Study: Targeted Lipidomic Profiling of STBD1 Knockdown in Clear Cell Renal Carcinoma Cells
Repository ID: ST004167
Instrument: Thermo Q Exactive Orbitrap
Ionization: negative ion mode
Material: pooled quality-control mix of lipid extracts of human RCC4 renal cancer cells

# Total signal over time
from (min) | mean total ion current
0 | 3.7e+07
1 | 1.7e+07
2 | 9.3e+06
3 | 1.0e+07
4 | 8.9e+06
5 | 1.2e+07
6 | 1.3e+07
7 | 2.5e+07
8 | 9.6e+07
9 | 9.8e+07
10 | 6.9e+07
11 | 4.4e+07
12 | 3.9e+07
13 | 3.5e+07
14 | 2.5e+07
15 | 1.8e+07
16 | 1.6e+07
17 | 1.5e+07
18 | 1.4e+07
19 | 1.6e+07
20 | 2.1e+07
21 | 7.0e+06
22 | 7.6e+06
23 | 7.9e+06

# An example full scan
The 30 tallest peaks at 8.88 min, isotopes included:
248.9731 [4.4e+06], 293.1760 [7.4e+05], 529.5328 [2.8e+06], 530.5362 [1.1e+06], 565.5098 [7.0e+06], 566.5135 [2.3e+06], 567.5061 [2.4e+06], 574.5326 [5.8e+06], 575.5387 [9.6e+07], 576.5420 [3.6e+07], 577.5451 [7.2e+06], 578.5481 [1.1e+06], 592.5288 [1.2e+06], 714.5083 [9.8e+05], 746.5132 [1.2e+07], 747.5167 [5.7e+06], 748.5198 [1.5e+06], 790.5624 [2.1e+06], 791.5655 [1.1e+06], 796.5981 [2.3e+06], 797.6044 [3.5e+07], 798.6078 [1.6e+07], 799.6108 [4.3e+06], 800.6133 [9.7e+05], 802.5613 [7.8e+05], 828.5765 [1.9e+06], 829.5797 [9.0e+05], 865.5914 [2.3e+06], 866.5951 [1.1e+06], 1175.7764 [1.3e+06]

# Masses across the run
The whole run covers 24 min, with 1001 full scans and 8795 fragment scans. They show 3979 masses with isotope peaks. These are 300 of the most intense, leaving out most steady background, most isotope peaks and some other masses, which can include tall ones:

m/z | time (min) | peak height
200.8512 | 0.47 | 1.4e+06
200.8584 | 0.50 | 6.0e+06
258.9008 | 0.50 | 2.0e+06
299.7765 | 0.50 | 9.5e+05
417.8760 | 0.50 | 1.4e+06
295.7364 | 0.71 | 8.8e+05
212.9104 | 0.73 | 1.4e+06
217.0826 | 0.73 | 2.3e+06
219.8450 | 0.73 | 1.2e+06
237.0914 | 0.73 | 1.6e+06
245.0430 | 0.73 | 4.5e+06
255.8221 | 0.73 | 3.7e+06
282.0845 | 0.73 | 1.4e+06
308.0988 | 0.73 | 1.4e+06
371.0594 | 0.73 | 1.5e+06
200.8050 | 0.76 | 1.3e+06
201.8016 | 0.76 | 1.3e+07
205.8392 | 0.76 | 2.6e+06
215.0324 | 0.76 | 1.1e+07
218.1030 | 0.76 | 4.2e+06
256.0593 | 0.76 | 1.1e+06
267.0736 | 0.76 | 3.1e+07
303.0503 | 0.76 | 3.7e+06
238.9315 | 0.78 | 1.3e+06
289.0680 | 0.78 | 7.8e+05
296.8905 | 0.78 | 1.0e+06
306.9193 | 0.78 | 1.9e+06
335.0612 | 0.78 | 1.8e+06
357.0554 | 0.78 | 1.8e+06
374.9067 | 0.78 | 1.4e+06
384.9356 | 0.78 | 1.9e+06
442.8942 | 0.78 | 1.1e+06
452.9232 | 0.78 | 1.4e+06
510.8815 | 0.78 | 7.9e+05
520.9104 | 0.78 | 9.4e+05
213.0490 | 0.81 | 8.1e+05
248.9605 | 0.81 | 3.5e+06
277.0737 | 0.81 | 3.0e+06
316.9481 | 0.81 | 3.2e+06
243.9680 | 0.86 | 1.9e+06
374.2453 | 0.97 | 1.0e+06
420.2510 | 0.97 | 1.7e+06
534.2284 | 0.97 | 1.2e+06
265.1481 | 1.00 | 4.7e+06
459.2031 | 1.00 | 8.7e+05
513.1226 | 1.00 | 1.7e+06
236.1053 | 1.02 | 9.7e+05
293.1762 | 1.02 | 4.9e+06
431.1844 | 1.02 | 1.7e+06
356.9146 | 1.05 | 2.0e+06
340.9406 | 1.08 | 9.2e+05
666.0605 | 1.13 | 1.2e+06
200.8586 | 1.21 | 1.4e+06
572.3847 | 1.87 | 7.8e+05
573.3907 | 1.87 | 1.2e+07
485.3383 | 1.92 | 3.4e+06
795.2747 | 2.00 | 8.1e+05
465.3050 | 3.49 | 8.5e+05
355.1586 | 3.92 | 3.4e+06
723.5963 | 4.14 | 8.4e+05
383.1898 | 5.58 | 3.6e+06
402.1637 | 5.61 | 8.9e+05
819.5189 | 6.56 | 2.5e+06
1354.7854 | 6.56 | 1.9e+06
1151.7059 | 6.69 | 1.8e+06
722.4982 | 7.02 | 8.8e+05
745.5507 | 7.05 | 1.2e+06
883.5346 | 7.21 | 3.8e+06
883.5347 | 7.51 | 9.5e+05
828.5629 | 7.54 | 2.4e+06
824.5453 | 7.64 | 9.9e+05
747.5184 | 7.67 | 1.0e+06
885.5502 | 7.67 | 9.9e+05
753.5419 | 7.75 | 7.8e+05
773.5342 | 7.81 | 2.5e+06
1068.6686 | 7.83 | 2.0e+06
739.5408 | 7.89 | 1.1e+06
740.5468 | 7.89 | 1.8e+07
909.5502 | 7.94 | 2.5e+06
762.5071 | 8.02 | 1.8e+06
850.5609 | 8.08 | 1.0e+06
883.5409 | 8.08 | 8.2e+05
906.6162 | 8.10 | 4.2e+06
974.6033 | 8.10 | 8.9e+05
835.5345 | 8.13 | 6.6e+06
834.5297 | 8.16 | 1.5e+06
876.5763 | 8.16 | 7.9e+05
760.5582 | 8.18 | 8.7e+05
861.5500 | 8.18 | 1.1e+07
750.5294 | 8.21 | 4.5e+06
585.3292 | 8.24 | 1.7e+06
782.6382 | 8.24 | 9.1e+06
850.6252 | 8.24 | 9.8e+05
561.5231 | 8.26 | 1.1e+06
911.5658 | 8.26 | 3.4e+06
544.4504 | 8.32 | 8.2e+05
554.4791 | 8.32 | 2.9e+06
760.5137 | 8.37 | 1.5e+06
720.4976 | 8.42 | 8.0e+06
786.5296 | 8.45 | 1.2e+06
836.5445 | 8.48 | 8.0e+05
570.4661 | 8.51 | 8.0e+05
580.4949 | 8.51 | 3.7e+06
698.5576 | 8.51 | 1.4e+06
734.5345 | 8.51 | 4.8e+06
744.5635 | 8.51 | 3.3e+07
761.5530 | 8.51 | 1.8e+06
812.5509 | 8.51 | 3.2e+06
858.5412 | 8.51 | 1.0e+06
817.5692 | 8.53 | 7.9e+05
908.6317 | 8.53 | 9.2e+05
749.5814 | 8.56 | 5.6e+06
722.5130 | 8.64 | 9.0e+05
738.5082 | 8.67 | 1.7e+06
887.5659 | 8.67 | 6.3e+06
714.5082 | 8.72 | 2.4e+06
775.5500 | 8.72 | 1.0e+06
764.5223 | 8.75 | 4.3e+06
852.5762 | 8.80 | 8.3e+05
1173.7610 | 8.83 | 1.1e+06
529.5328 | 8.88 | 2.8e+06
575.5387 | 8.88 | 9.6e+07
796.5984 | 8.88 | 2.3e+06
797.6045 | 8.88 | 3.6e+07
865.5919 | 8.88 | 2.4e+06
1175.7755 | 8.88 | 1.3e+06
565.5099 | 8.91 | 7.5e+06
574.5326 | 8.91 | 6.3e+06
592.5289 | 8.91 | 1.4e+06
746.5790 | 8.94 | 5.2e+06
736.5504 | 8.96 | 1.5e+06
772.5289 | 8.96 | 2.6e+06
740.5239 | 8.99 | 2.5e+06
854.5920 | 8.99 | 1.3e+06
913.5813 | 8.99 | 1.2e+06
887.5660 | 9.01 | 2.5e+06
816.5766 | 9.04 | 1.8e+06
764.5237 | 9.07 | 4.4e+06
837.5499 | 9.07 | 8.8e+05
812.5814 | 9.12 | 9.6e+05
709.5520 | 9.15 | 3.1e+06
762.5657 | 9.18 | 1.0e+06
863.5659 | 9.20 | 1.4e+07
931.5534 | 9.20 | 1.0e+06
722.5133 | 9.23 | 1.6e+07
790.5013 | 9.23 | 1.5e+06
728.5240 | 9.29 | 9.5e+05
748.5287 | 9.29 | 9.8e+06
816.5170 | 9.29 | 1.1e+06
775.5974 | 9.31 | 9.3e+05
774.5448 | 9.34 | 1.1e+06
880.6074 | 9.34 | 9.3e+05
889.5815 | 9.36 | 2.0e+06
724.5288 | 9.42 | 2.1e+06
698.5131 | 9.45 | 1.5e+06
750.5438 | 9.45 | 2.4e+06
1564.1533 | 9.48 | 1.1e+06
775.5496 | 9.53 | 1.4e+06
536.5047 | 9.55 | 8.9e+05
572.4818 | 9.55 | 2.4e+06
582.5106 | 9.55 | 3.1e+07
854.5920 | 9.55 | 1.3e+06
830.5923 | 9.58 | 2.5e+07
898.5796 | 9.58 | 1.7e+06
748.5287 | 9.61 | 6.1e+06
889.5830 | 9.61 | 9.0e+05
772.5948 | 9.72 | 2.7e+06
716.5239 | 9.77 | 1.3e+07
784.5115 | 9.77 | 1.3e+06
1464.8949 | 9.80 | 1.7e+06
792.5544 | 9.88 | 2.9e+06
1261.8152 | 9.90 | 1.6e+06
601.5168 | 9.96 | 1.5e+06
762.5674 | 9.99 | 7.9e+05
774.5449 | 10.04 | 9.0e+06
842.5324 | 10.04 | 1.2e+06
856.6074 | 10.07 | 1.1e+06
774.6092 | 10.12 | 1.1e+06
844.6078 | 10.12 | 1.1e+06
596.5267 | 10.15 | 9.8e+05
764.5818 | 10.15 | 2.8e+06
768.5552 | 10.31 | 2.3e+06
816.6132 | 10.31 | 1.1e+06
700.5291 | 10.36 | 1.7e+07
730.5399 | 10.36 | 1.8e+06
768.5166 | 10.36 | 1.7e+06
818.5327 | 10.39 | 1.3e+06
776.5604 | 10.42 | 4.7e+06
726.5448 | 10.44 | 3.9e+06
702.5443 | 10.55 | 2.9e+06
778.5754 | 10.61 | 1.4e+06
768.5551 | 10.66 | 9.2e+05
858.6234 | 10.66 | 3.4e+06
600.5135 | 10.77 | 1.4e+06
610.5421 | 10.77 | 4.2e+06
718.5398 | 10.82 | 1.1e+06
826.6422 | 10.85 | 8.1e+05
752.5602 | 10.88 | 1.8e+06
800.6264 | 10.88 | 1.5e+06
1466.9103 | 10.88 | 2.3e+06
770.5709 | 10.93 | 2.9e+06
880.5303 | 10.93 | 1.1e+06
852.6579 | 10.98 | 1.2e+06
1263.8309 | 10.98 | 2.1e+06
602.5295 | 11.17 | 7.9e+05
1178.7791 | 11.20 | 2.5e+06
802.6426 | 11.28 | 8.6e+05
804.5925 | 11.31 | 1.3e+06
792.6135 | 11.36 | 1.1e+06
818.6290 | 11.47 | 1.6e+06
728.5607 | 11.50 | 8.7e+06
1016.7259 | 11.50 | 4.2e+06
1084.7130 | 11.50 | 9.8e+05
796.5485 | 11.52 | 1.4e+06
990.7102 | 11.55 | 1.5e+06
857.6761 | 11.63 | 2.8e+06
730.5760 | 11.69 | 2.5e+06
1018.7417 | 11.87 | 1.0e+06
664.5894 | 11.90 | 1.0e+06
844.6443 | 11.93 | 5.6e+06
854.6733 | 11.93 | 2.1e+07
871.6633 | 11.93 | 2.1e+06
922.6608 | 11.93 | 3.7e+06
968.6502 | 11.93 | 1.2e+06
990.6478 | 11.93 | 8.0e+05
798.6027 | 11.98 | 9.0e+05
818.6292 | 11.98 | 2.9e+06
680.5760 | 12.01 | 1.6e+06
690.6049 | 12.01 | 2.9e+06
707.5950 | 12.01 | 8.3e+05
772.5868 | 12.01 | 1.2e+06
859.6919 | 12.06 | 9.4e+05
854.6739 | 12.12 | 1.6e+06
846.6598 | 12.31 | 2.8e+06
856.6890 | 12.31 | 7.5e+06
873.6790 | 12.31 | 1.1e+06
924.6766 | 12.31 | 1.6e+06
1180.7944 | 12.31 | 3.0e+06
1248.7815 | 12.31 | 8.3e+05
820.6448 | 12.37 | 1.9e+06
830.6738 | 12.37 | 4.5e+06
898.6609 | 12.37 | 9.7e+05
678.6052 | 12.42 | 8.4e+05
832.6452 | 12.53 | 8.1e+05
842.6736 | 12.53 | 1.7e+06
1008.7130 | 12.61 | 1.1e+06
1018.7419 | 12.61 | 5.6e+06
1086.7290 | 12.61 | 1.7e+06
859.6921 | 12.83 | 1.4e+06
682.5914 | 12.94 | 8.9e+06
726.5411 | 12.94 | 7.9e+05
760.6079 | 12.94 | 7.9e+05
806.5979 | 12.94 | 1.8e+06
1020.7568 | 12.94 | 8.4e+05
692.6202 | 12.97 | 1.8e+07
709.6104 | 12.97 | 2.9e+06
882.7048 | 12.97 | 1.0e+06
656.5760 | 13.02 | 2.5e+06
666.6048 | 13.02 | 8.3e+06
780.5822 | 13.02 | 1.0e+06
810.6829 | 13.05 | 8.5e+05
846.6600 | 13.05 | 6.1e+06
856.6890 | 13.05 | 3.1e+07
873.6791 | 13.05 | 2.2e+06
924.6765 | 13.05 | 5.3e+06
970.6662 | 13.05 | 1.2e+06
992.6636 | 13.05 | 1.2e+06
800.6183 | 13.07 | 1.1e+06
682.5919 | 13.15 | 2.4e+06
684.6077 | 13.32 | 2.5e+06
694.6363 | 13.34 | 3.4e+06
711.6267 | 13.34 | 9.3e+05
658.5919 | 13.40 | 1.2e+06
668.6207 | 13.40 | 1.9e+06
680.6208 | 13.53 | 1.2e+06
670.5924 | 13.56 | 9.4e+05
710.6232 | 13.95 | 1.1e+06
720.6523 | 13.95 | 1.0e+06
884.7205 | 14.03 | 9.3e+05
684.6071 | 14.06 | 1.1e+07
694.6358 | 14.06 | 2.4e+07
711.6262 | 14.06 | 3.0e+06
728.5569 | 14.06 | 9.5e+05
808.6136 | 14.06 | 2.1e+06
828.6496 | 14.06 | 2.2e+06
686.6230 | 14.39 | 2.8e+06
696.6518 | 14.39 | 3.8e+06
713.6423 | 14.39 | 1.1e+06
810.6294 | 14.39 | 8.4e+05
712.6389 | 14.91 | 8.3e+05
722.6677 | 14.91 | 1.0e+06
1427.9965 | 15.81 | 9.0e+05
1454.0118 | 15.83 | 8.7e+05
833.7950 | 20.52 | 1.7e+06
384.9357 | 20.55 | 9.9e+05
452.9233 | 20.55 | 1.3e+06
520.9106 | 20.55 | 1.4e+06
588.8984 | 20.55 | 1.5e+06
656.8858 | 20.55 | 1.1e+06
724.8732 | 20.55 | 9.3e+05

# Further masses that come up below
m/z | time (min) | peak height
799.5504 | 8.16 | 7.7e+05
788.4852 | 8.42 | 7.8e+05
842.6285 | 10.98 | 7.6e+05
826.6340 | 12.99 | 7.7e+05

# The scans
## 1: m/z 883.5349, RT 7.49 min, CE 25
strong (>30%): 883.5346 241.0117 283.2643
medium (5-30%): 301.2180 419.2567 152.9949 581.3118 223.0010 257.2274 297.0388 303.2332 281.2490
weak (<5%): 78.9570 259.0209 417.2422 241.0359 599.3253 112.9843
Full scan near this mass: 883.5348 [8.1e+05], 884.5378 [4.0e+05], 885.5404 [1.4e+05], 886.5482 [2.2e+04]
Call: Lipid: PI 18:0_20:5 (C47H81O13P, [M-H]-).
Annotated peaks: 883.5346: C47H80O13P- precursor; 419.2567: C21H40O6P-; 417.2422: C21H38O6P-; 303.2332: C20H31O2-; 301.2180: C20H29O2-; 297.0388: C9H14O9P-; 283.2643: C18H35O2-; 281.2490: C18H33O2-; 257.2274: C19H29-; 241.0359: C10H9O7-; 241.0117: C6H10O8P-; 223.0010: C6H8O7P-; 152.9949: C3H6O5P-

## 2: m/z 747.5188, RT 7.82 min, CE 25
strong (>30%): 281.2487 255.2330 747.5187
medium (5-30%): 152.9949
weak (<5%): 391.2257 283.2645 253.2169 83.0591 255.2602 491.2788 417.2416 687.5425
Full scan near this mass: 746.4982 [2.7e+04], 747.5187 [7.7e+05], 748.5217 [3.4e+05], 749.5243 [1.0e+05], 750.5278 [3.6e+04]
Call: phosphatidylglycerol (or its isomer BMP); PG 16:0_18:1; C40H77O10P; [M-H]-.
Annotated peaks: 747.5187: C40H76O10P- precursor; 391.2257: C19H36O6P-; 281.2487: C18H33O2-; 255.2330: C16H31O2-; 152.9949: C3H6O5P-

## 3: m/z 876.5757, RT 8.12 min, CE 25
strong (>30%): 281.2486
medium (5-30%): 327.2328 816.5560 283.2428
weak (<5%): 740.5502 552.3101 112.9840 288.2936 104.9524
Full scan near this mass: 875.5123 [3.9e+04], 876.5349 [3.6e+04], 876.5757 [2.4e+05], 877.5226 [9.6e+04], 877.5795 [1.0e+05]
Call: phosphatidylcholine; PC 18:1_22:6; C48H82NO8P; [M+HCOO]-.
Annotated peaks: 816.5560: C47H79NO8P-; 327.2328: C22H31O2-; 283.2428: C21H31-; 281.2486: C18H33O2-

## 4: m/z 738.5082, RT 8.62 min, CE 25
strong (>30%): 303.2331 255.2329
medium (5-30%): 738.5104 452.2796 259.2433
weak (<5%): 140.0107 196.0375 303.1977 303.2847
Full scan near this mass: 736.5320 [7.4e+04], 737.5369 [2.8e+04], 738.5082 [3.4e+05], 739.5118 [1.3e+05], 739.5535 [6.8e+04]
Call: PE 16:0_20:4, C41H74NO8P, [M-H]-; phosphatidylethanolamine by its class-specific fragments.
Annotated peaks: 738.5104: C41H73NO8P- precursor; 303.2331: C20H31O2-; 259.2433: C19H31-; 255.2329: C16H31O2-

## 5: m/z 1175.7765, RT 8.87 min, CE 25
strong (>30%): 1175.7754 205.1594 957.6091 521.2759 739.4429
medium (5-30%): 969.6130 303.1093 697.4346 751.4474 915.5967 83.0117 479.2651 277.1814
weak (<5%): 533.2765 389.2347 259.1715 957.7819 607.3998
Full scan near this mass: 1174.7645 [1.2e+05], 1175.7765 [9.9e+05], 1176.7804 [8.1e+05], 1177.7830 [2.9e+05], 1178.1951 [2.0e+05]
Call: [M-H]- of C73H108O12. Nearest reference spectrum Antioxidant 1010, CC(C)(C)c1cc(CCC(=O)OCC(COC(=O)CCc2cc(C(C)(C)C)c(O)c(C(C)(C)C)c2)(COC(=O)CCc2cc(C(C)(C)C)c(O)c(C(C)(C)C)c2)COC(=O)CCc2cc(C(C)(C)C)c(O)c(C(C)(C)C)c2)cc(C(C)(C)C)c1O; the fit is partial, so an isomer is as likely. Compound class: Organic acids and derivatives > Carboxylic acids and derivatives.
Annotated peaks: 1175.7754: C73H107O12- precursor; 957.6091: C58H85O11-; 915.5967: C56H83O10-; 739.4429: C43H63O10-; 277.1814: C17H25O3-; 205.1594: C14H21O-

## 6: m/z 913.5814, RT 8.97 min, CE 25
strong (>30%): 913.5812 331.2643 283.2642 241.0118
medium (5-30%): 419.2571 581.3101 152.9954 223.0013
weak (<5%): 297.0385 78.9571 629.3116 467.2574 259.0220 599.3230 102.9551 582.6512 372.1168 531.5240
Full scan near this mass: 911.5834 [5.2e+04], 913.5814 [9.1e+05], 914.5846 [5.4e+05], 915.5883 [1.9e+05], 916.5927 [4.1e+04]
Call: Fragments are those of a phosphatidylinositol. Mass fits PI 18:0_22:4, C49H87O13P, as [M-H]-.
Annotated peaks: 913.5812: C49H86O13P- precursor; 581.3101: C27H50O11P-; 467.2574: C25H40O6P-; 419.2571: C21H40O6P-; 331.2643: C22H35O2-; 297.0385: C9H14O9P-; 283.2642: C18H35O2-; 259.0220: C6H12O9P-; 241.0118: C6H10O8P-; 223.0013: C6H8O7P-; 152.9954: C3H6O5P-

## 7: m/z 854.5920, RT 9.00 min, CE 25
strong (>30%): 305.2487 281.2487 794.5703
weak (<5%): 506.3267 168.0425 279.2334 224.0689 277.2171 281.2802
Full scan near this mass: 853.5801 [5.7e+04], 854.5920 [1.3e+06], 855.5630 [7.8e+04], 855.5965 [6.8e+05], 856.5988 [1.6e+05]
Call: Fragments are those of a phosphatidylcholine. Mass fits PC 18:1_20:3, C46H84NO8P, as [M+HCOO]-.
Annotated peaks: 794.5703: C45H81NO8P-; 305.2487: C20H33O2-; 281.2487: C18H33O2-

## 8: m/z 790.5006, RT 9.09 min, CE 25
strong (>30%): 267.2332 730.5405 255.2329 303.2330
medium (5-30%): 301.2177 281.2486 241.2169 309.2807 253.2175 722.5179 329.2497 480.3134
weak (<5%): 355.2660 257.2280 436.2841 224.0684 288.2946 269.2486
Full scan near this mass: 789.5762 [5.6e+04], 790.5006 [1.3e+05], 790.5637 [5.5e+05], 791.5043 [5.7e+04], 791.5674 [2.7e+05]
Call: [M-H+HCOONa]- of PE O-36:5, C41H74NO7P. Another ion of the same compound would help confirm this.
Annotated peaks: 309.2807: C20H37O2-; 303.2330: C20H31O2-; 301.2177: C20H29O2-; 281.2486: C18H33O2-; 267.2332: C17H31O2-; 257.2280: C19H29-; 255.2329: C16H31O2-; 253.2175: C16H29O2-; 241.2169: C15H29O2-

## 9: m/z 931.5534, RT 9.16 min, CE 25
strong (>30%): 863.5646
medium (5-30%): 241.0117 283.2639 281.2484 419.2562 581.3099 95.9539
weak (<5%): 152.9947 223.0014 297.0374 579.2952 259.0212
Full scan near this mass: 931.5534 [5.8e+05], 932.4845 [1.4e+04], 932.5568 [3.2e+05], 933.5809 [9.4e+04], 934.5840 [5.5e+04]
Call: [M-H+HCOONa]- of PI 36:1, C45H85O13P. Another ion of the same compound would help confirm this.
Annotated peaks: 581.3099: C27H50O11P-; 283.2639: C18H35O2-; 281.2484: C18H33O2-

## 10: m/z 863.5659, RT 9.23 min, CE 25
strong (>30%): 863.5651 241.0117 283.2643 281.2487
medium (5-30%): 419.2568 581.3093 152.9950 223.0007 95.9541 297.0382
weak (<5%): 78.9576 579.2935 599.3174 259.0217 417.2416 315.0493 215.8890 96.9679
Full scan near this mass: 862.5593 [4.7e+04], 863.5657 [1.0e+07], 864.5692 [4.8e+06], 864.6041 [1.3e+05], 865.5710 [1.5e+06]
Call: Elutes with scan 9, and together they fit one molecule, C45H85O13P, as [M-H+HCOONa]- there and [M-H]- here. [M-H]- of PI 18:0_18:1, C45H85O13P (rule-based lipid annotation).
Annotated peaks: 863.5651: C45H84O13P- precursor; 581.3093: C27H50O11P-; 579.2935: C27H48O11P-; 419.2568: C21H40O6P-; 417.2416: C21H38O6P-; 315.0493: C9H16O10P-; 297.0382: C9H14O9P-; 283.2643: C18H35O2-; 281.2487: C18H33O2-; 259.0217: C6H12O9P-; 241.0117: C6H10O8P-; 223.0007: C6H8O7P-; 152.9950: C3H6O5P-

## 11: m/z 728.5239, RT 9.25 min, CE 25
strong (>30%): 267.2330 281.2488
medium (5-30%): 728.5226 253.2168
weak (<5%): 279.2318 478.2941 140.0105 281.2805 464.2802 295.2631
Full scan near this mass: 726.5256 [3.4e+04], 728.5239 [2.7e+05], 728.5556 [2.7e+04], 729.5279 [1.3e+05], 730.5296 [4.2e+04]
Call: Level 3: PE 17:1_18:1 | C40H76NO8P | [M-H]-.
Annotated peaks: 728.5226: C40H75NO8P- precursor; 281.2488: C18H33O2-; 267.2330: C17H31O2-; 253.2168: C16H29O2-

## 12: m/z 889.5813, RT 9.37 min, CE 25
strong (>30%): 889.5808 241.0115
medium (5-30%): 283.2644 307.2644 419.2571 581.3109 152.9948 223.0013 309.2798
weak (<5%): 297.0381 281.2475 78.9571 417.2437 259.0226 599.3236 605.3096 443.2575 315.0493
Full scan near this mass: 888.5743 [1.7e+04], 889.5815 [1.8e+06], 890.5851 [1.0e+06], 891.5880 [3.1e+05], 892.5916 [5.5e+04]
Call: Fragments are those of a phosphatidylinositol. Mass fits PI 18:0_20:2, C47H87O13P, as [M-H]-. Chain lengths come from the fragments; sn-positions and double-bond positions are open.
Annotated peaks: 889.5808: C47H86O13P- precursor; 605.3096: C29H50O11P-; 581.3109: C27H50O11P-; 443.2575: C23H40O6P-; 419.2571: C21H40O6P-; 417.2437: C28H33O3-; 315.0493: C9H16O10P-; 309.2798: C20H37O2-; 307.2644: C20H35O2-; 297.0381: C9H14O9P-; 283.2644: C18H35O2-; 259.0226: C6H12O9P-; 241.0115: C6H10O8P-; 223.0013: C6H8O7P-

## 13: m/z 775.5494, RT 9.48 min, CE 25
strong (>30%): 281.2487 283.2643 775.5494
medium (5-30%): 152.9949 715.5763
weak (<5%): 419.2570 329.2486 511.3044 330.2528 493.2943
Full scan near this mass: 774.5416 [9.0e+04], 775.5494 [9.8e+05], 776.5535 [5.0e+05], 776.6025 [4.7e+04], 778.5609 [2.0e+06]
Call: Level 3: PG 18:0_18:1 | C42H81O10P | [M-H]-.
Annotated peaks: 775.5494: C42H80O10P- precursor; 419.2570: C21H40O6P-; 283.2643: C18H35O2-; 281.2487: C18H33O2-; 152.9949: C3H6O5P-

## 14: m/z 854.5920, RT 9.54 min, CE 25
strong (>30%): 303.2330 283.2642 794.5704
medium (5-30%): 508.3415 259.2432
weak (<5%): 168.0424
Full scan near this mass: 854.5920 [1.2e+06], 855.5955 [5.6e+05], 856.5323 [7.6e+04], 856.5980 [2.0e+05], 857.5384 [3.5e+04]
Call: Lipid: PC 18:0_20:4 (C46H84NO8P, [M+HCOO]-).
Annotated peaks: 794.5704: C45H81NO8P-; 508.3415: C25H51NO7P-; 303.2330: C20H31O2-; 283.2642: C18H35O2-; 259.2432: C19H31-

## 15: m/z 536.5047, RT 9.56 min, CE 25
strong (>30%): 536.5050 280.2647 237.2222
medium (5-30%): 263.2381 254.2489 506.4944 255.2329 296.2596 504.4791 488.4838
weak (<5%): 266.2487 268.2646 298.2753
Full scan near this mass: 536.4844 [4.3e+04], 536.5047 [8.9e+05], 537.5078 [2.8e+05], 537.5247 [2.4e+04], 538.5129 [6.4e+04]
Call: Lipid Cer 34:1;O2 (C34H67NO3, [M-H]-), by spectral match. (ceramide).
Annotated peaks: 536.5050: C34H66NO3- precursor; 506.4944: C33H64NO2-; 504.4791: C33H62NO2-; 488.4838: C33H62NO-; 296.2596: C18H34NO2-; 280.2647: C18H34NO-; 263.2381: C18H31O-; 255.2329: C16H31O2-; 254.2489: C16H32NO-; 237.2222: C16H29O-

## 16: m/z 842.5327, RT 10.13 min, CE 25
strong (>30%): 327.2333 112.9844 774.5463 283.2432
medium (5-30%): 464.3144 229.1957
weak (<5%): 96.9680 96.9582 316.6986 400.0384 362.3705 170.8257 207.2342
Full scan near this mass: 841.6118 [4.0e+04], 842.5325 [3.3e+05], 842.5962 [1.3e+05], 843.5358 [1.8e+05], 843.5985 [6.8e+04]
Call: Probably PE O-40:7, C45H78NO7P, as [M-H+HCOONa]-. Another ion of the same compound would help confirm this.
Annotated peaks: 774.5463: C45H77NO7P-; 327.2333: C22H31O2-; 283.2432: C21H31-; 229.1957: C17H25-

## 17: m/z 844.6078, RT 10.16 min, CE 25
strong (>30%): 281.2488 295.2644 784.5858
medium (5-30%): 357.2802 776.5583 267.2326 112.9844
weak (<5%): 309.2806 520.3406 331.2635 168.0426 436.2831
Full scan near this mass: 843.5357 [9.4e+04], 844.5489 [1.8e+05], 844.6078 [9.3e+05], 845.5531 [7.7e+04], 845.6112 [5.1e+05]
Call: [M+HCOO]- of PC 18:1_19:1, C45H86NO8P (rule-based lipid annotation).
Annotated peaks: 784.5858: C44H83NO8P-; 776.5583: C45H79NO7P-; 357.2802: C24H37O2-; 295.2644: C19H35O2-; 281.2488: C18H33O2-; 267.2326: C17H31O2-

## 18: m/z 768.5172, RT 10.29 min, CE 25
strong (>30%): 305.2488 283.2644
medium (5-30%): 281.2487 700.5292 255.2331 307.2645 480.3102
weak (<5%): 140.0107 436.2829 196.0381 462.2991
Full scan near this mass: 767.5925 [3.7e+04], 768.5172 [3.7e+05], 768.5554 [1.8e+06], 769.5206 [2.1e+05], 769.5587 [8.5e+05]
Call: [M-H+HCOONa]- of PE O-34:2, C39H76NO7P. Another ion of the same compound would help confirm this.
Annotated peaks: 700.5292: C39H75NO7P-; 480.3102: C23H47NO7P-; 307.2645: C20H35O2-; 305.2488: C20H33O2-; 283.2644: C18H35O2-; 281.2487: C18H33O2-; 255.2331: C16H31O2-

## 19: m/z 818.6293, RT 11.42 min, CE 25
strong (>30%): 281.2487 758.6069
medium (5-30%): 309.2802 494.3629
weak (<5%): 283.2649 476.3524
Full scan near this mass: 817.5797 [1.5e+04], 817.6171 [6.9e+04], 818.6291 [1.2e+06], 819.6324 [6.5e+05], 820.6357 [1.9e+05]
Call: Tentatively the lipid PC O-36:1 (C44H88NO7P, [M+HCOO]-).
Annotated peaks: 758.6069: C43H85NO7P-; 494.3629: C25H53NO6P-; 309.2802: C20H37O2-; 281.2487: C18H33O2-

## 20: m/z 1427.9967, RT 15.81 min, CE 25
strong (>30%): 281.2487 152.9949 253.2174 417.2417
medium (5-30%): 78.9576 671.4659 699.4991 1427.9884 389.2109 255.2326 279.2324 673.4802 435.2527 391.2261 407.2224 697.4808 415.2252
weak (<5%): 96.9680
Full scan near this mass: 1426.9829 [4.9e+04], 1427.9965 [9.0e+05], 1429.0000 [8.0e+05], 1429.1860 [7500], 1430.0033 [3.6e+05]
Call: Tentatively the lipid CL 70:4 (C79H146O17P2, [M-H]-). A better scan would help confirm this.
Annotated peaks: 1427.9884: C79H145O17P2- precursor; 417.2417: C21H38O6P-; 415.2252: C21H36O6P-; 407.2224: C26H31O4-; 391.2261: C19H36O6P-; 389.2109: C19H34O6P-; 281.2487: C18H33O2-; 279.2324: C18H31O2-; 255.2326: C16H31O2-; 253.2174: C16H29O2-; 152.9949: C3H6O5P-

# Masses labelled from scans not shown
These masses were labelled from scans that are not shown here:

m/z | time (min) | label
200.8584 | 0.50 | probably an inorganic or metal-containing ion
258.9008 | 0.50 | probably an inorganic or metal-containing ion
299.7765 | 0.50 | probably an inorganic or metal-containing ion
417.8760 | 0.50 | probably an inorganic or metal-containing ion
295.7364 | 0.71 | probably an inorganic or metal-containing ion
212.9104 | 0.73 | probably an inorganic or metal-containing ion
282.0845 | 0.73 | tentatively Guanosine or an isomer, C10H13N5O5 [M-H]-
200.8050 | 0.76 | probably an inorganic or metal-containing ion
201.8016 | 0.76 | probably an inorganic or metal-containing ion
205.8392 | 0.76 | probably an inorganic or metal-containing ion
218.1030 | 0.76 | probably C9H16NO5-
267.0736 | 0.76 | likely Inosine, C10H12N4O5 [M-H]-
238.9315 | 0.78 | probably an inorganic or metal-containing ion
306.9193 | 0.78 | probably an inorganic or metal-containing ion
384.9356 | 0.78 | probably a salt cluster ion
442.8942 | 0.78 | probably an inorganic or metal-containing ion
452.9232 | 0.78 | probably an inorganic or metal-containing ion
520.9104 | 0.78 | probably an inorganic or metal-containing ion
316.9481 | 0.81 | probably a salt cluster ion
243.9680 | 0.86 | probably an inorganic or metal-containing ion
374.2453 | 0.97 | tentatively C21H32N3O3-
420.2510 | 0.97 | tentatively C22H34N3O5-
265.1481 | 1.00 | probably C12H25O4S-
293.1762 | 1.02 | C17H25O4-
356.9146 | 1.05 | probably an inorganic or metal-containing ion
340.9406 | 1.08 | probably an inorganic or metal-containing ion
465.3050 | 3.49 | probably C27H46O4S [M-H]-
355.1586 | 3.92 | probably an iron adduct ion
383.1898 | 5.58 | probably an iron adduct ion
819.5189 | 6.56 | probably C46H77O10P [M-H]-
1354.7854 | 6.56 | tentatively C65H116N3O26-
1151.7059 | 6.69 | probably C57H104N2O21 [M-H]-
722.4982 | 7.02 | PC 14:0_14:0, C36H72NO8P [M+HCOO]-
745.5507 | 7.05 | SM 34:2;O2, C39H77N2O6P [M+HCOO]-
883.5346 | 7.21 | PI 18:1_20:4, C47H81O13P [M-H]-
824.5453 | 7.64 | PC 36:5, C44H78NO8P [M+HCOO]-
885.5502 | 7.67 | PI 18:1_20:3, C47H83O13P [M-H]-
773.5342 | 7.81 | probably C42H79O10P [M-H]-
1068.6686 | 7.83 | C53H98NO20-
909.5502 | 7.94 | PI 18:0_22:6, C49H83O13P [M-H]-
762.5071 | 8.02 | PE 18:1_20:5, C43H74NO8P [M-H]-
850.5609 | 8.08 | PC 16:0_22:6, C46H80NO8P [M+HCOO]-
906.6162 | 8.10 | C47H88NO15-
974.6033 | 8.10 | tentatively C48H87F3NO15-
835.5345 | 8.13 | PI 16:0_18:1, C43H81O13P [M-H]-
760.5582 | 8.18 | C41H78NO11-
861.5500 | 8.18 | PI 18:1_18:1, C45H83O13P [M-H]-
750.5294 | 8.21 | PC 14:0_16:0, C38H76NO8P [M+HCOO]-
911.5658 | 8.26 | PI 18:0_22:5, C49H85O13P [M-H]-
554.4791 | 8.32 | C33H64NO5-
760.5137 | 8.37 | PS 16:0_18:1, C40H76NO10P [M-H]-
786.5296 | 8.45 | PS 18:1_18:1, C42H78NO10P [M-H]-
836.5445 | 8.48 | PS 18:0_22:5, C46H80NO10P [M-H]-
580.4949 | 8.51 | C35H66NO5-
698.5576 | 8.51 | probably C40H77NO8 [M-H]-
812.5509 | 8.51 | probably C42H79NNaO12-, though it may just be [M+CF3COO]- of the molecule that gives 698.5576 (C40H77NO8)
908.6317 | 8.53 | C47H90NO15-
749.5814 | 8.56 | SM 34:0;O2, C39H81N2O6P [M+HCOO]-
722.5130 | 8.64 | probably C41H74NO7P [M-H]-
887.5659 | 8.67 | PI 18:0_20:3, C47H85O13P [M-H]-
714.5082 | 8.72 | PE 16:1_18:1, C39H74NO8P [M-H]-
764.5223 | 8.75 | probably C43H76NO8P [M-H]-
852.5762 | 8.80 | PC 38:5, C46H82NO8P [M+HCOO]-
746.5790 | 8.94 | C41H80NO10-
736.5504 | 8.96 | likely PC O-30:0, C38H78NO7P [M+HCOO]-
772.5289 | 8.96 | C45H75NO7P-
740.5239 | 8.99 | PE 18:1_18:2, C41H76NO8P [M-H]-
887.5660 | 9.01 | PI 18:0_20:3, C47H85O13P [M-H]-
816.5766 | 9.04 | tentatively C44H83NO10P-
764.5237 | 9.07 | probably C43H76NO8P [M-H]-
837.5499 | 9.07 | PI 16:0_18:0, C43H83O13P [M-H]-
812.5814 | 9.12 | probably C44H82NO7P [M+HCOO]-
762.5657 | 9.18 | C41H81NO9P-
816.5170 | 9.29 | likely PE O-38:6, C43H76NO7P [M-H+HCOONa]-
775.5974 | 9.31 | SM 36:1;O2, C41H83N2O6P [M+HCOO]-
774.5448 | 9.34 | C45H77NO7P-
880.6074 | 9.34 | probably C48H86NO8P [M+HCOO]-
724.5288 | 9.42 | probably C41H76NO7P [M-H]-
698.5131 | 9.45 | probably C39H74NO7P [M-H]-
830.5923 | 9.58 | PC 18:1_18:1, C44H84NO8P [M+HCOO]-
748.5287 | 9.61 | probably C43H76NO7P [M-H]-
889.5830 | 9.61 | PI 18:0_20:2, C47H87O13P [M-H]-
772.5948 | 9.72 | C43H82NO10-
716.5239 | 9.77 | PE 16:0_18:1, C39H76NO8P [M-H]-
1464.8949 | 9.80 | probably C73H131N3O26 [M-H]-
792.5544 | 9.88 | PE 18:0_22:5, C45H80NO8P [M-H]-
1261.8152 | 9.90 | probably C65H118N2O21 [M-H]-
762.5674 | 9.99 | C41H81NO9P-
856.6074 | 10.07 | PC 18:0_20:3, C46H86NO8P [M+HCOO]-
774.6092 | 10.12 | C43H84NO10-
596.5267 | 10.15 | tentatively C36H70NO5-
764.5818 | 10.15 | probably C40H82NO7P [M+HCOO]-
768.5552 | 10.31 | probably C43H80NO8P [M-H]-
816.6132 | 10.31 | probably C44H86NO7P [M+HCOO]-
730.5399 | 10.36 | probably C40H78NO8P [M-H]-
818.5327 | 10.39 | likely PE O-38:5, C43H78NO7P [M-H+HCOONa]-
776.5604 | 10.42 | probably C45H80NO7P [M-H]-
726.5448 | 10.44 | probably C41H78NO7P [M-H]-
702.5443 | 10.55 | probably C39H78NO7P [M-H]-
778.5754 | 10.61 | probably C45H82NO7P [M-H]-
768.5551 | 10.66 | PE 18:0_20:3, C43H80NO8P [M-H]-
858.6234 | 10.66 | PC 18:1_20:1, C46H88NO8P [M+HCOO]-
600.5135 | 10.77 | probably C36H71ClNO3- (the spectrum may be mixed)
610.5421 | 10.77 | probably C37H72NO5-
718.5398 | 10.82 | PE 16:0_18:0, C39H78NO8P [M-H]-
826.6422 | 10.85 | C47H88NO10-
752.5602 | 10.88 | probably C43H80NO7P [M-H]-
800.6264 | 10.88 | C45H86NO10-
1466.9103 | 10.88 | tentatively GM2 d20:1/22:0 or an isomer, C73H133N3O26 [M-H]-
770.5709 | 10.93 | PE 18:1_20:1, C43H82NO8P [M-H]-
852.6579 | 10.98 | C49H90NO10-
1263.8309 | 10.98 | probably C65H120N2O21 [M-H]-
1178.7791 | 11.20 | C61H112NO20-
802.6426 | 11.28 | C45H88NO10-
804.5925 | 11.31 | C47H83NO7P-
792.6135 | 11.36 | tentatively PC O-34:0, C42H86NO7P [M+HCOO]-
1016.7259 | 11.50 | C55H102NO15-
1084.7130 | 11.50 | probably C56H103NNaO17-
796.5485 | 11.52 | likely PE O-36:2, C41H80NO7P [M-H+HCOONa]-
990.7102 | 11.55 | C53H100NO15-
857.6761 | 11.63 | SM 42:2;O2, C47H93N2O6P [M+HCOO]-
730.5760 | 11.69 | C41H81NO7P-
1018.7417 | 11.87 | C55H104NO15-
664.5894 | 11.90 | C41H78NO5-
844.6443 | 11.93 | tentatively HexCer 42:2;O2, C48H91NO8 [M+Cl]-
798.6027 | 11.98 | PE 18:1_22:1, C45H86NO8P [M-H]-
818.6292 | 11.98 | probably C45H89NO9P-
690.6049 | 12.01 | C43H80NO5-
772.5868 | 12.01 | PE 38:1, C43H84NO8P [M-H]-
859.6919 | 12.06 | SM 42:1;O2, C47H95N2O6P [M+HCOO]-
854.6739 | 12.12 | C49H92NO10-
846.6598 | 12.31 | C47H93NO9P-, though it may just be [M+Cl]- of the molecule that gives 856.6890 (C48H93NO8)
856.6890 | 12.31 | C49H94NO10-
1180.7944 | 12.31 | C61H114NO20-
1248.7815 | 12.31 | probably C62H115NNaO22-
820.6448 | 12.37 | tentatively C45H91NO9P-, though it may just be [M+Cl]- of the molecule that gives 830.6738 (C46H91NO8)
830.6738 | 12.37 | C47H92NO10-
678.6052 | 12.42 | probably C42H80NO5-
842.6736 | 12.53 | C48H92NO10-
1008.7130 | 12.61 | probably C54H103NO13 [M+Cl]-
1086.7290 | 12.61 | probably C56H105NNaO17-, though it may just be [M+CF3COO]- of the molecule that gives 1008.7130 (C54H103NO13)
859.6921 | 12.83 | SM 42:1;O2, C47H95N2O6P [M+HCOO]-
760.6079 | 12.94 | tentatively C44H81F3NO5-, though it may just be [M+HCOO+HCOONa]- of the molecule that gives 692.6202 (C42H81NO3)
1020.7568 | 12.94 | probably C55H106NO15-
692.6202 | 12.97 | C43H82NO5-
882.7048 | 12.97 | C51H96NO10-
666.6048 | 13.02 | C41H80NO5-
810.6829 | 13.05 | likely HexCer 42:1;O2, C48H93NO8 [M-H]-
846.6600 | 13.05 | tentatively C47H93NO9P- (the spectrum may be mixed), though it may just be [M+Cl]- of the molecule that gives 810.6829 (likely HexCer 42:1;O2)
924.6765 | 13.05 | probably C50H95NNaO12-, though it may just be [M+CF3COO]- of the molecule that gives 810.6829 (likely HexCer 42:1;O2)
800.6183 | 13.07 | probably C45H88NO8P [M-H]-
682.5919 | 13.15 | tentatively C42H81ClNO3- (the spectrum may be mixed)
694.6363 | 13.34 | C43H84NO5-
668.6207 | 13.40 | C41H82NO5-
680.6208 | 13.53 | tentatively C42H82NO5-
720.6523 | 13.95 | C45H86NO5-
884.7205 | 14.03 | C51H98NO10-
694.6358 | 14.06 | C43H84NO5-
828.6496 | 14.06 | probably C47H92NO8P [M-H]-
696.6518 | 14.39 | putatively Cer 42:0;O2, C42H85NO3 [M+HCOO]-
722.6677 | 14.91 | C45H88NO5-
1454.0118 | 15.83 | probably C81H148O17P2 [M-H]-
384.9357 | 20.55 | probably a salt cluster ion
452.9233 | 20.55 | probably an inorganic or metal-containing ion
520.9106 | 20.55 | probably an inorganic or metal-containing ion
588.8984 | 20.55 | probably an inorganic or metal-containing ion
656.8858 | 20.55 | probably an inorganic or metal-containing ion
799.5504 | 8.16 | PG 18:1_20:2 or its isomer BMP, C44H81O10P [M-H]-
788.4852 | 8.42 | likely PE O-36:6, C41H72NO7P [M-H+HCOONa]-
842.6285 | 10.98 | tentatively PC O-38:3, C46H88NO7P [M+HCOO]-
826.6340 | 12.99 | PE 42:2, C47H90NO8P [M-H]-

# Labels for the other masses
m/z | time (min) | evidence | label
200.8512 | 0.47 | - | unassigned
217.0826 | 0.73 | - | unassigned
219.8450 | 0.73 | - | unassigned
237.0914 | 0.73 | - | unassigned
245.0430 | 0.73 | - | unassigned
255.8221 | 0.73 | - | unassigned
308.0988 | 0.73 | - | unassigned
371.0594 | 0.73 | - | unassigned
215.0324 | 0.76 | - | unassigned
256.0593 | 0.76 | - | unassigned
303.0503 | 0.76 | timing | probably [M+Cl]- of the molecule that gives 267.0736 (likely Inosine)
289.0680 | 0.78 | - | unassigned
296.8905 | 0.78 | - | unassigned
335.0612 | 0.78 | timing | probably [M-H+HCOONa]- of the molecule that gives 267.0736 (likely Inosine)
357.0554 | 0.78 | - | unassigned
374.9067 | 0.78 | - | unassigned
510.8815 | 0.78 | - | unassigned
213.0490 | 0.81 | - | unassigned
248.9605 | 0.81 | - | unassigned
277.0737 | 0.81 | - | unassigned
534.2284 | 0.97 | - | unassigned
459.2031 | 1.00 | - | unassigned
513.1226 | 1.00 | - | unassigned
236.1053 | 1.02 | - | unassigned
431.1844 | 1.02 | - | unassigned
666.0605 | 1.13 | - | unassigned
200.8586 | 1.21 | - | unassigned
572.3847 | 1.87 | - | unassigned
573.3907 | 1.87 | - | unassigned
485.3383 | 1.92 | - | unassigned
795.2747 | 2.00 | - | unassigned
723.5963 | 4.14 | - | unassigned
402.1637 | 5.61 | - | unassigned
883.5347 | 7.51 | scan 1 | PI 18:0_20:5, C47H81O13P [M-H]-
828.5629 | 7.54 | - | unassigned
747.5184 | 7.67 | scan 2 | PG 16:0_18:1 or its isomer BMP, C40H77O10P [M-H]-
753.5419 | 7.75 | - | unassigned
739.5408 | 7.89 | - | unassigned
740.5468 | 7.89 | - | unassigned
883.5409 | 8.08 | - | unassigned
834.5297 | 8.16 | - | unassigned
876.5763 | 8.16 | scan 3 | PC 18:1_22:6, C48H82NO8P [M+HCOO]-
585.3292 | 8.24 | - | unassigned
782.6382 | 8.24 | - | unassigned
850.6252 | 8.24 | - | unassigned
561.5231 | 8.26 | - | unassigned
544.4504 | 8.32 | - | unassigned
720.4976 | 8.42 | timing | probably [M-H]- of the molecule that gives 788.4852 (likely PE O-36:6)
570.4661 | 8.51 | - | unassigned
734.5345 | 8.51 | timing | probably [M+Cl]- of the molecule that gives 698.5576 (C40H77NO8)
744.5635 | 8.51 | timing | probably [M+HCOO]- of the molecule that gives 698.5576 (C40H77NO8)
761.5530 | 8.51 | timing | probably [M+NO3]- of the molecule that gives 698.5576 (C40H77NO8)
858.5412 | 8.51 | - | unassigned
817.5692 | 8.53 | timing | probably [M+HCOO+HCOONa]- of the molecule that gives 749.5814 (SM 34:0;O2)
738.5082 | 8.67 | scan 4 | PE 16:0_20:4, C41H74NO8P [M-H]-
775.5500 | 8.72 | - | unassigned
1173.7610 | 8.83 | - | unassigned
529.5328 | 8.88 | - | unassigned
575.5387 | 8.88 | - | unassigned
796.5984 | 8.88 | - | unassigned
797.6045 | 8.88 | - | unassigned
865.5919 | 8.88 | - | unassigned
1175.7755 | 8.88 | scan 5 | tentatively Antioxidant 1010 or an isomer, C73H108O12 [M-H]-, usually a lab contaminant
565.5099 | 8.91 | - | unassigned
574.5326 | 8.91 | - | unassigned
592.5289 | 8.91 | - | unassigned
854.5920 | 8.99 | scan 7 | PC 18:1_20:3, C46H84NO8P [M+HCOO]-
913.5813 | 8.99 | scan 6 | PI 18:0_22:4, C49H87O13P [M-H]-
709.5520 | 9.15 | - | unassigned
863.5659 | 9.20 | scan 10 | PI 18:0_18:1, C45H85O13P [M-H]-
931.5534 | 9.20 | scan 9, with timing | probably [M-H+HCOONa]- of the molecule that gives 863.5659 (PI 18:0_18:1)
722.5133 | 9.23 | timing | probably [M-H]- of the molecule that gives 790.5013 (likely PE O-36:5)
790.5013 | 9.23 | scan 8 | likely PE O-36:5, C41H74NO7P [M-H+HCOONa]-
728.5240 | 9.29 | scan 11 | PE 17:1_18:1, C40H76NO8P [M-H]-
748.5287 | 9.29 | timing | probably [M-H]- of the molecule that gives 816.5170 (likely PE O-38:6)
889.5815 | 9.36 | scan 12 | PI 18:0_20:2, C47H87O13P [M-H]-
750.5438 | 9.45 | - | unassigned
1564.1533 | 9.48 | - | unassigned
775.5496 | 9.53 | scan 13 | PG 18:0_18:1 or its isomer BMP, C42H81O10P [M-H]-
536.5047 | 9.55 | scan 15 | putatively Cer 34:1;O2, C34H67NO3 [M-H]-
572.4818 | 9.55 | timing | probably [M+Cl]- of the molecule that gives 536.5047 (putatively Cer 34:1;O2)
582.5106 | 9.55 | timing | probably [M+HCOO]- of the molecule that gives 536.5047 (putatively Cer 34:1;O2)
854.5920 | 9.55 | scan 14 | PC 18:0_20:4, C46H84NO8P [M+HCOO]-
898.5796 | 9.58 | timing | probably [M+HCOO+HCOONa]- of the molecule that gives 830.5923 (PC 18:1_18:1)
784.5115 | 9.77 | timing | probably [M-H+HCOONa]- of the molecule that gives 716.5239 (PE 16:0_18:1)
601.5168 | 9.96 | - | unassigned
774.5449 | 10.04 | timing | probably [M-H]- of the molecule that gives 842.5324 (likely PE O-40:7)
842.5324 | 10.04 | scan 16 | likely PE O-40:7, C45H78NO7P [M-H+HCOONa]-
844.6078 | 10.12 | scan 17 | PC 18:1_19:1, C45H86NO8P [M+HCOO]-
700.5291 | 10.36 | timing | probably [M-H]- of the molecule that gives 768.5166 (likely PE O-34:2)
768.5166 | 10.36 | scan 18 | likely PE O-34:2, C39H76NO7P [M-H+HCOONa]-
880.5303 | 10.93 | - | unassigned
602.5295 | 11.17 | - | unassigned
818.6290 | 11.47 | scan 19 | tentatively PC O-36:1, C44H88NO7P [M+HCOO]-
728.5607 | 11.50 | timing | probably [M-H]- of the molecule that gives 796.5485 (likely PE O-36:2)
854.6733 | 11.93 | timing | probably [M+HCOO]- of the molecule that gives 844.6443 (tentatively HexCer 42:2;O2)
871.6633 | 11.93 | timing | probably [M+NO3]- of the molecule that gives 844.6443 (tentatively HexCer 42:2;O2)
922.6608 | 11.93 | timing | probably [M+CF3COO]- of the molecule that gives 844.6443 (tentatively HexCer 42:2;O2)
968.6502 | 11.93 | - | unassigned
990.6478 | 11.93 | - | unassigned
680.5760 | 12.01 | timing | probably [M+Cl]- of the molecule that gives 690.6049 (C42H79NO3)
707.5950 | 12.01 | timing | probably [M+NO3]- of the molecule that gives 690.6049 (C42H79NO3)
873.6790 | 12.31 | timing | probably [M+NO3]- of the molecule that gives 856.6890 (C48H93NO8)
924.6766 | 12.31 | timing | probably [M+HCOO+HCOONa]- of the molecule that gives 856.6890 (C48H93NO8)
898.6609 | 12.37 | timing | probably [M+HCOO+HCOONa]- of the molecule that gives 830.6738 (C46H91NO8)
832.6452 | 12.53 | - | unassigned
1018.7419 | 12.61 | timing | probably [M+HCOO]- of the molecule that gives 1008.7130 (C54H103NO13)
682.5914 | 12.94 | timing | probably [M+Cl]- of the molecule that gives 692.6202 (C42H81NO3)
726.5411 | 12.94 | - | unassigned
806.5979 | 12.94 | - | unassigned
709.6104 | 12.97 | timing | probably [M+NO3]- of the molecule that gives 692.6202 (C42H81NO3)
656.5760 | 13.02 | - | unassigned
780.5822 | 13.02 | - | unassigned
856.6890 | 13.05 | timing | probably [M+HCOO]- of the molecule that gives 810.6829 (likely HexCer 42:1;O2)
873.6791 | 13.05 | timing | probably [M+NO3]- of the molecule that gives 810.6829 (likely HexCer 42:1;O2)
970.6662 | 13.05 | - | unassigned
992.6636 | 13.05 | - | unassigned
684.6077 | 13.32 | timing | probably [M+Cl]- of the molecule that gives 694.6363 (C42H83NO3)
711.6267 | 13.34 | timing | probably [M+NO3]- of the molecule that gives 694.6363 (C42H83NO3)
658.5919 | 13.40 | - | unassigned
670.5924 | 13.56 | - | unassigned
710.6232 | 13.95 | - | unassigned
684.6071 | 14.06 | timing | probably [M+Cl]- of the molecule that gives 694.6358 (C42H83NO3)
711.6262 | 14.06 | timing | probably [M+NO3]- of the molecule that gives 694.6358 (C42H83NO3)
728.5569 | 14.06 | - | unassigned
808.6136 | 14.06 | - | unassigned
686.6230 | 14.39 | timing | probably [M+Cl]- of the molecule that gives 696.6518 (putatively Cer 42:0;O2)
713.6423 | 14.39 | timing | probably [M+NO3]- of the molecule that gives 696.6518 (putatively Cer 42:0;O2)
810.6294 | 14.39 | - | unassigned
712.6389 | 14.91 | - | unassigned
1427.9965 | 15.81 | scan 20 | tentatively CL 70:4, C79H146O17P2 [M-H]-
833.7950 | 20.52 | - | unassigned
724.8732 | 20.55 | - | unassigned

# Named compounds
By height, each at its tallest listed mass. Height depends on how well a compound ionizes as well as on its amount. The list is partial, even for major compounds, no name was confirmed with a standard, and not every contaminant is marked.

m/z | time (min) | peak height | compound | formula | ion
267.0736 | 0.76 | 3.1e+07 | likely Inosine | C10H12N4O5 | [M-H]-
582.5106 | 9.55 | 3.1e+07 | putatively Cer 34:1;O2 | C34H67NO3 | probably [M+HCOO]-
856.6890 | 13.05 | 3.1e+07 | likely HexCer 42:1;O2 | C48H93NO8 | probably [M+HCOO]-
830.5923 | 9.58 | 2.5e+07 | PC 18:1_18:1 | C44H84NO8P | [M+HCOO]-
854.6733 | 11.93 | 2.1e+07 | tentatively HexCer 42:2;O2 | C48H91NO8 | probably [M+HCOO]-
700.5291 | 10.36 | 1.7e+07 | likely PE O-34:2 | C39H76NO7P | probably [M-H]-
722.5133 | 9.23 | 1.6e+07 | likely PE O-36:5 | C41H74NO7P | probably [M-H]-
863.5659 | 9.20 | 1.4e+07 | PI 18:0_18:1 | C45H85O13P | [M-H]-
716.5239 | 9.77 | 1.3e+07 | PE 16:0_18:1 | C39H76NO8P | [M-H]-
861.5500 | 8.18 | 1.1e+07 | PI 18:1_18:1 | C45H83O13P | [M-H]-
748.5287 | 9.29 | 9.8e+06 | likely PE O-38:6 | C43H76NO7P | probably [M-H]-
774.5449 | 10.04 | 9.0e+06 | likely PE O-40:7 | C45H78NO7P | probably [M-H]-
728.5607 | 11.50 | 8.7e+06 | likely PE O-36:2 | C41H80NO7P | probably [M-H]-
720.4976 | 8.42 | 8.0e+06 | likely PE O-36:6 | C41H72NO7P | probably [M-H]-
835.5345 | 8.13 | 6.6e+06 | PI 16:0_18:1 | C43H81O13P | [M-H]-
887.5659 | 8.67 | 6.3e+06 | PI 18:0_20:3 | C47H85O13P | [M-H]-
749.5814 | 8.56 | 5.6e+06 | SM 34:0;O2 | C39H81N2O6P | [M+HCOO]-
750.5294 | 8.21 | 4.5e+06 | PC 14:0_16:0 | C38H76NO8P | [M+HCOO]-
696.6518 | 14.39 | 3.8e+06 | putatively Cer 42:0;O2 | C42H85NO3 | [M+HCOO]-
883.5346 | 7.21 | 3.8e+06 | PI 18:1_20:4 | C47H81O13P | [M-H]-
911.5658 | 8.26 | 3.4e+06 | PI 18:0_22:5 | C49H85O13P | [M-H]-
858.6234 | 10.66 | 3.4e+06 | PC 18:1_20:1 | C46H88NO8P | [M+HCOO]-
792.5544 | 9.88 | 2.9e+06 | PE 18:0_22:5 | C45H80NO8P | [M-H]-
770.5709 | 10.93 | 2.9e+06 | PE 18:1_20:1 | C43H82NO8P | [M-H]-
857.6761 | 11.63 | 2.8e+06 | SM 42:2;O2 | C47H93N2O6P | [M+HCOO]-
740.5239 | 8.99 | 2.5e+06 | PE 18:1_18:2 | C41H76NO8P | [M-H]-
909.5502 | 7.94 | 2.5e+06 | PI 18:0_22:6 | C49H83O13P | [M-H]-
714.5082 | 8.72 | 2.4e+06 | PE 16:1_18:1 | C39H74NO8P | [M-H]-
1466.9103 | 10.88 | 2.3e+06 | tentatively GM2 d20:1/22:0 or an isomer | C73H133N3O26 | [M-H]-
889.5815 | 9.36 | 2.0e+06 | PI 18:0_20:2 | C47H87O13P | [M-H]-
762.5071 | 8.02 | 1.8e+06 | PE 18:1_20:5 | C43H74NO8P | [M-H]-
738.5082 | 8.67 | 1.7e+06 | PE 16:0_20:4 | C41H74NO8P | [M-H]-
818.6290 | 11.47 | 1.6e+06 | tentatively PC O-36:1 | C44H88NO7P | [M+HCOO]-
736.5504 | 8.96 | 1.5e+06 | likely PC O-30:0 | C38H78NO7P | [M+HCOO]-
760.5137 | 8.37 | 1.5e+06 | PS 16:0_18:1 | C40H76NO10P | [M-H]-
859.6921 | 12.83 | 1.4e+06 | SM 42:1;O2 | C47H95N2O6P | [M+HCOO]-
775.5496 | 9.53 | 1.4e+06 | PG 18:0_18:1 or its isomer BMP | C42H81O10P | [M-H]-
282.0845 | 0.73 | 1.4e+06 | tentatively Guanosine or an isomer | C10H13N5O5 | [M-H]-
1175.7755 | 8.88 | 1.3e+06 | tentatively Antioxidant 1010 or an isomer, usually a lab contaminant | C73H108O12 | [M-H]-
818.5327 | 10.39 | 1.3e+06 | likely PE O-38:5 | C43H78NO7P | [M-H+HCOONa]-
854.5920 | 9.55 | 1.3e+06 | PC 18:0_20:4 | C46H84NO8P | [M+HCOO]-
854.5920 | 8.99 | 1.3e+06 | PC 18:1_20:3 | C46H84NO8P | [M+HCOO]-
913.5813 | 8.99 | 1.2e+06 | PI 18:0_22:4 | C49H87O13P | [M-H]-
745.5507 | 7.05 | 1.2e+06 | SM 34:2;O2 | C39H77N2O6P | [M+HCOO]-
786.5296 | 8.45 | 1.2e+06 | PS 18:1_18:1 | C42H78NO10P | [M-H]-
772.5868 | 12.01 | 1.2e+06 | PE 38:1 | C43H84NO8P | [M-H]-
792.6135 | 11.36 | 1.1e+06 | tentatively PC O-34:0 | C42H86NO7P | [M+HCOO]-
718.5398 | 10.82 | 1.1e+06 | PE 16:0_18:0 | C39H78NO8P | [M-H]-
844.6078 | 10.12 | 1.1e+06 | PC 18:1_19:1 | C45H86NO8P | [M+HCOO]-
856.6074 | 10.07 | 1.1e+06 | PC 18:0_20:3 | C46H86NO8P | [M+HCOO]-
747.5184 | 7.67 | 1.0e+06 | PG 16:0_18:1 or its isomer BMP | C40H77O10P | [M-H]-
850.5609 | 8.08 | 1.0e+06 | PC 16:0_22:6 | C46H80NO8P | [M+HCOO]-
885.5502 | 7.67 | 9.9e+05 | PI 18:1_20:3 | C47H83O13P | [M-H]-
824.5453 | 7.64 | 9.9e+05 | PC 36:5 | C44H78NO8P | [M+HCOO]-
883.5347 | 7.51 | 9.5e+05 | PI 18:0_20:5 | C47H81O13P | [M-H]-
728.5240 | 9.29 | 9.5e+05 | PE 17:1_18:1 | C40H76NO8P | [M-H]-
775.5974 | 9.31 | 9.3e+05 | SM 36:1;O2 | C41H83N2O6P | [M+HCOO]-
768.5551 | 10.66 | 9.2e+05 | PE 18:0_20:3 | C43H80NO8P | [M-H]-
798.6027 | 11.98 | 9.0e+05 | PE 18:1_22:1 | C45H86NO8P | [M-H]-
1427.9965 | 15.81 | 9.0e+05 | tentatively CL 70:4 | C79H146O17P2 | [M-H]-
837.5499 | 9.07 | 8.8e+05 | PI 16:0_18:0 | C43H83O13P | [M-H]-
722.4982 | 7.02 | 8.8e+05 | PC 14:0_14:0 | C36H72NO8P | [M+HCOO]-
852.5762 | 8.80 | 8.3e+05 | PC 38:5 | C46H82NO8P | [M+HCOO]-
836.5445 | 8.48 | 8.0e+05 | PS 18:0_22:5 | C46H80NO10P | [M-H]-
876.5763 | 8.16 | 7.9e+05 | PC 18:1_22:6 | C48H82NO8P | [M+HCOO]-
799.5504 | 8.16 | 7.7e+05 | PG 18:1_20:2 or its isomer BMP | C44H81O10P | [M-H]-
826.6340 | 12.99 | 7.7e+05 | PE 42:2 | C47H90NO8P | [M-H]-
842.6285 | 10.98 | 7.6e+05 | tentatively PC O-38:3 | C46H88NO7P | [M+HCOO]-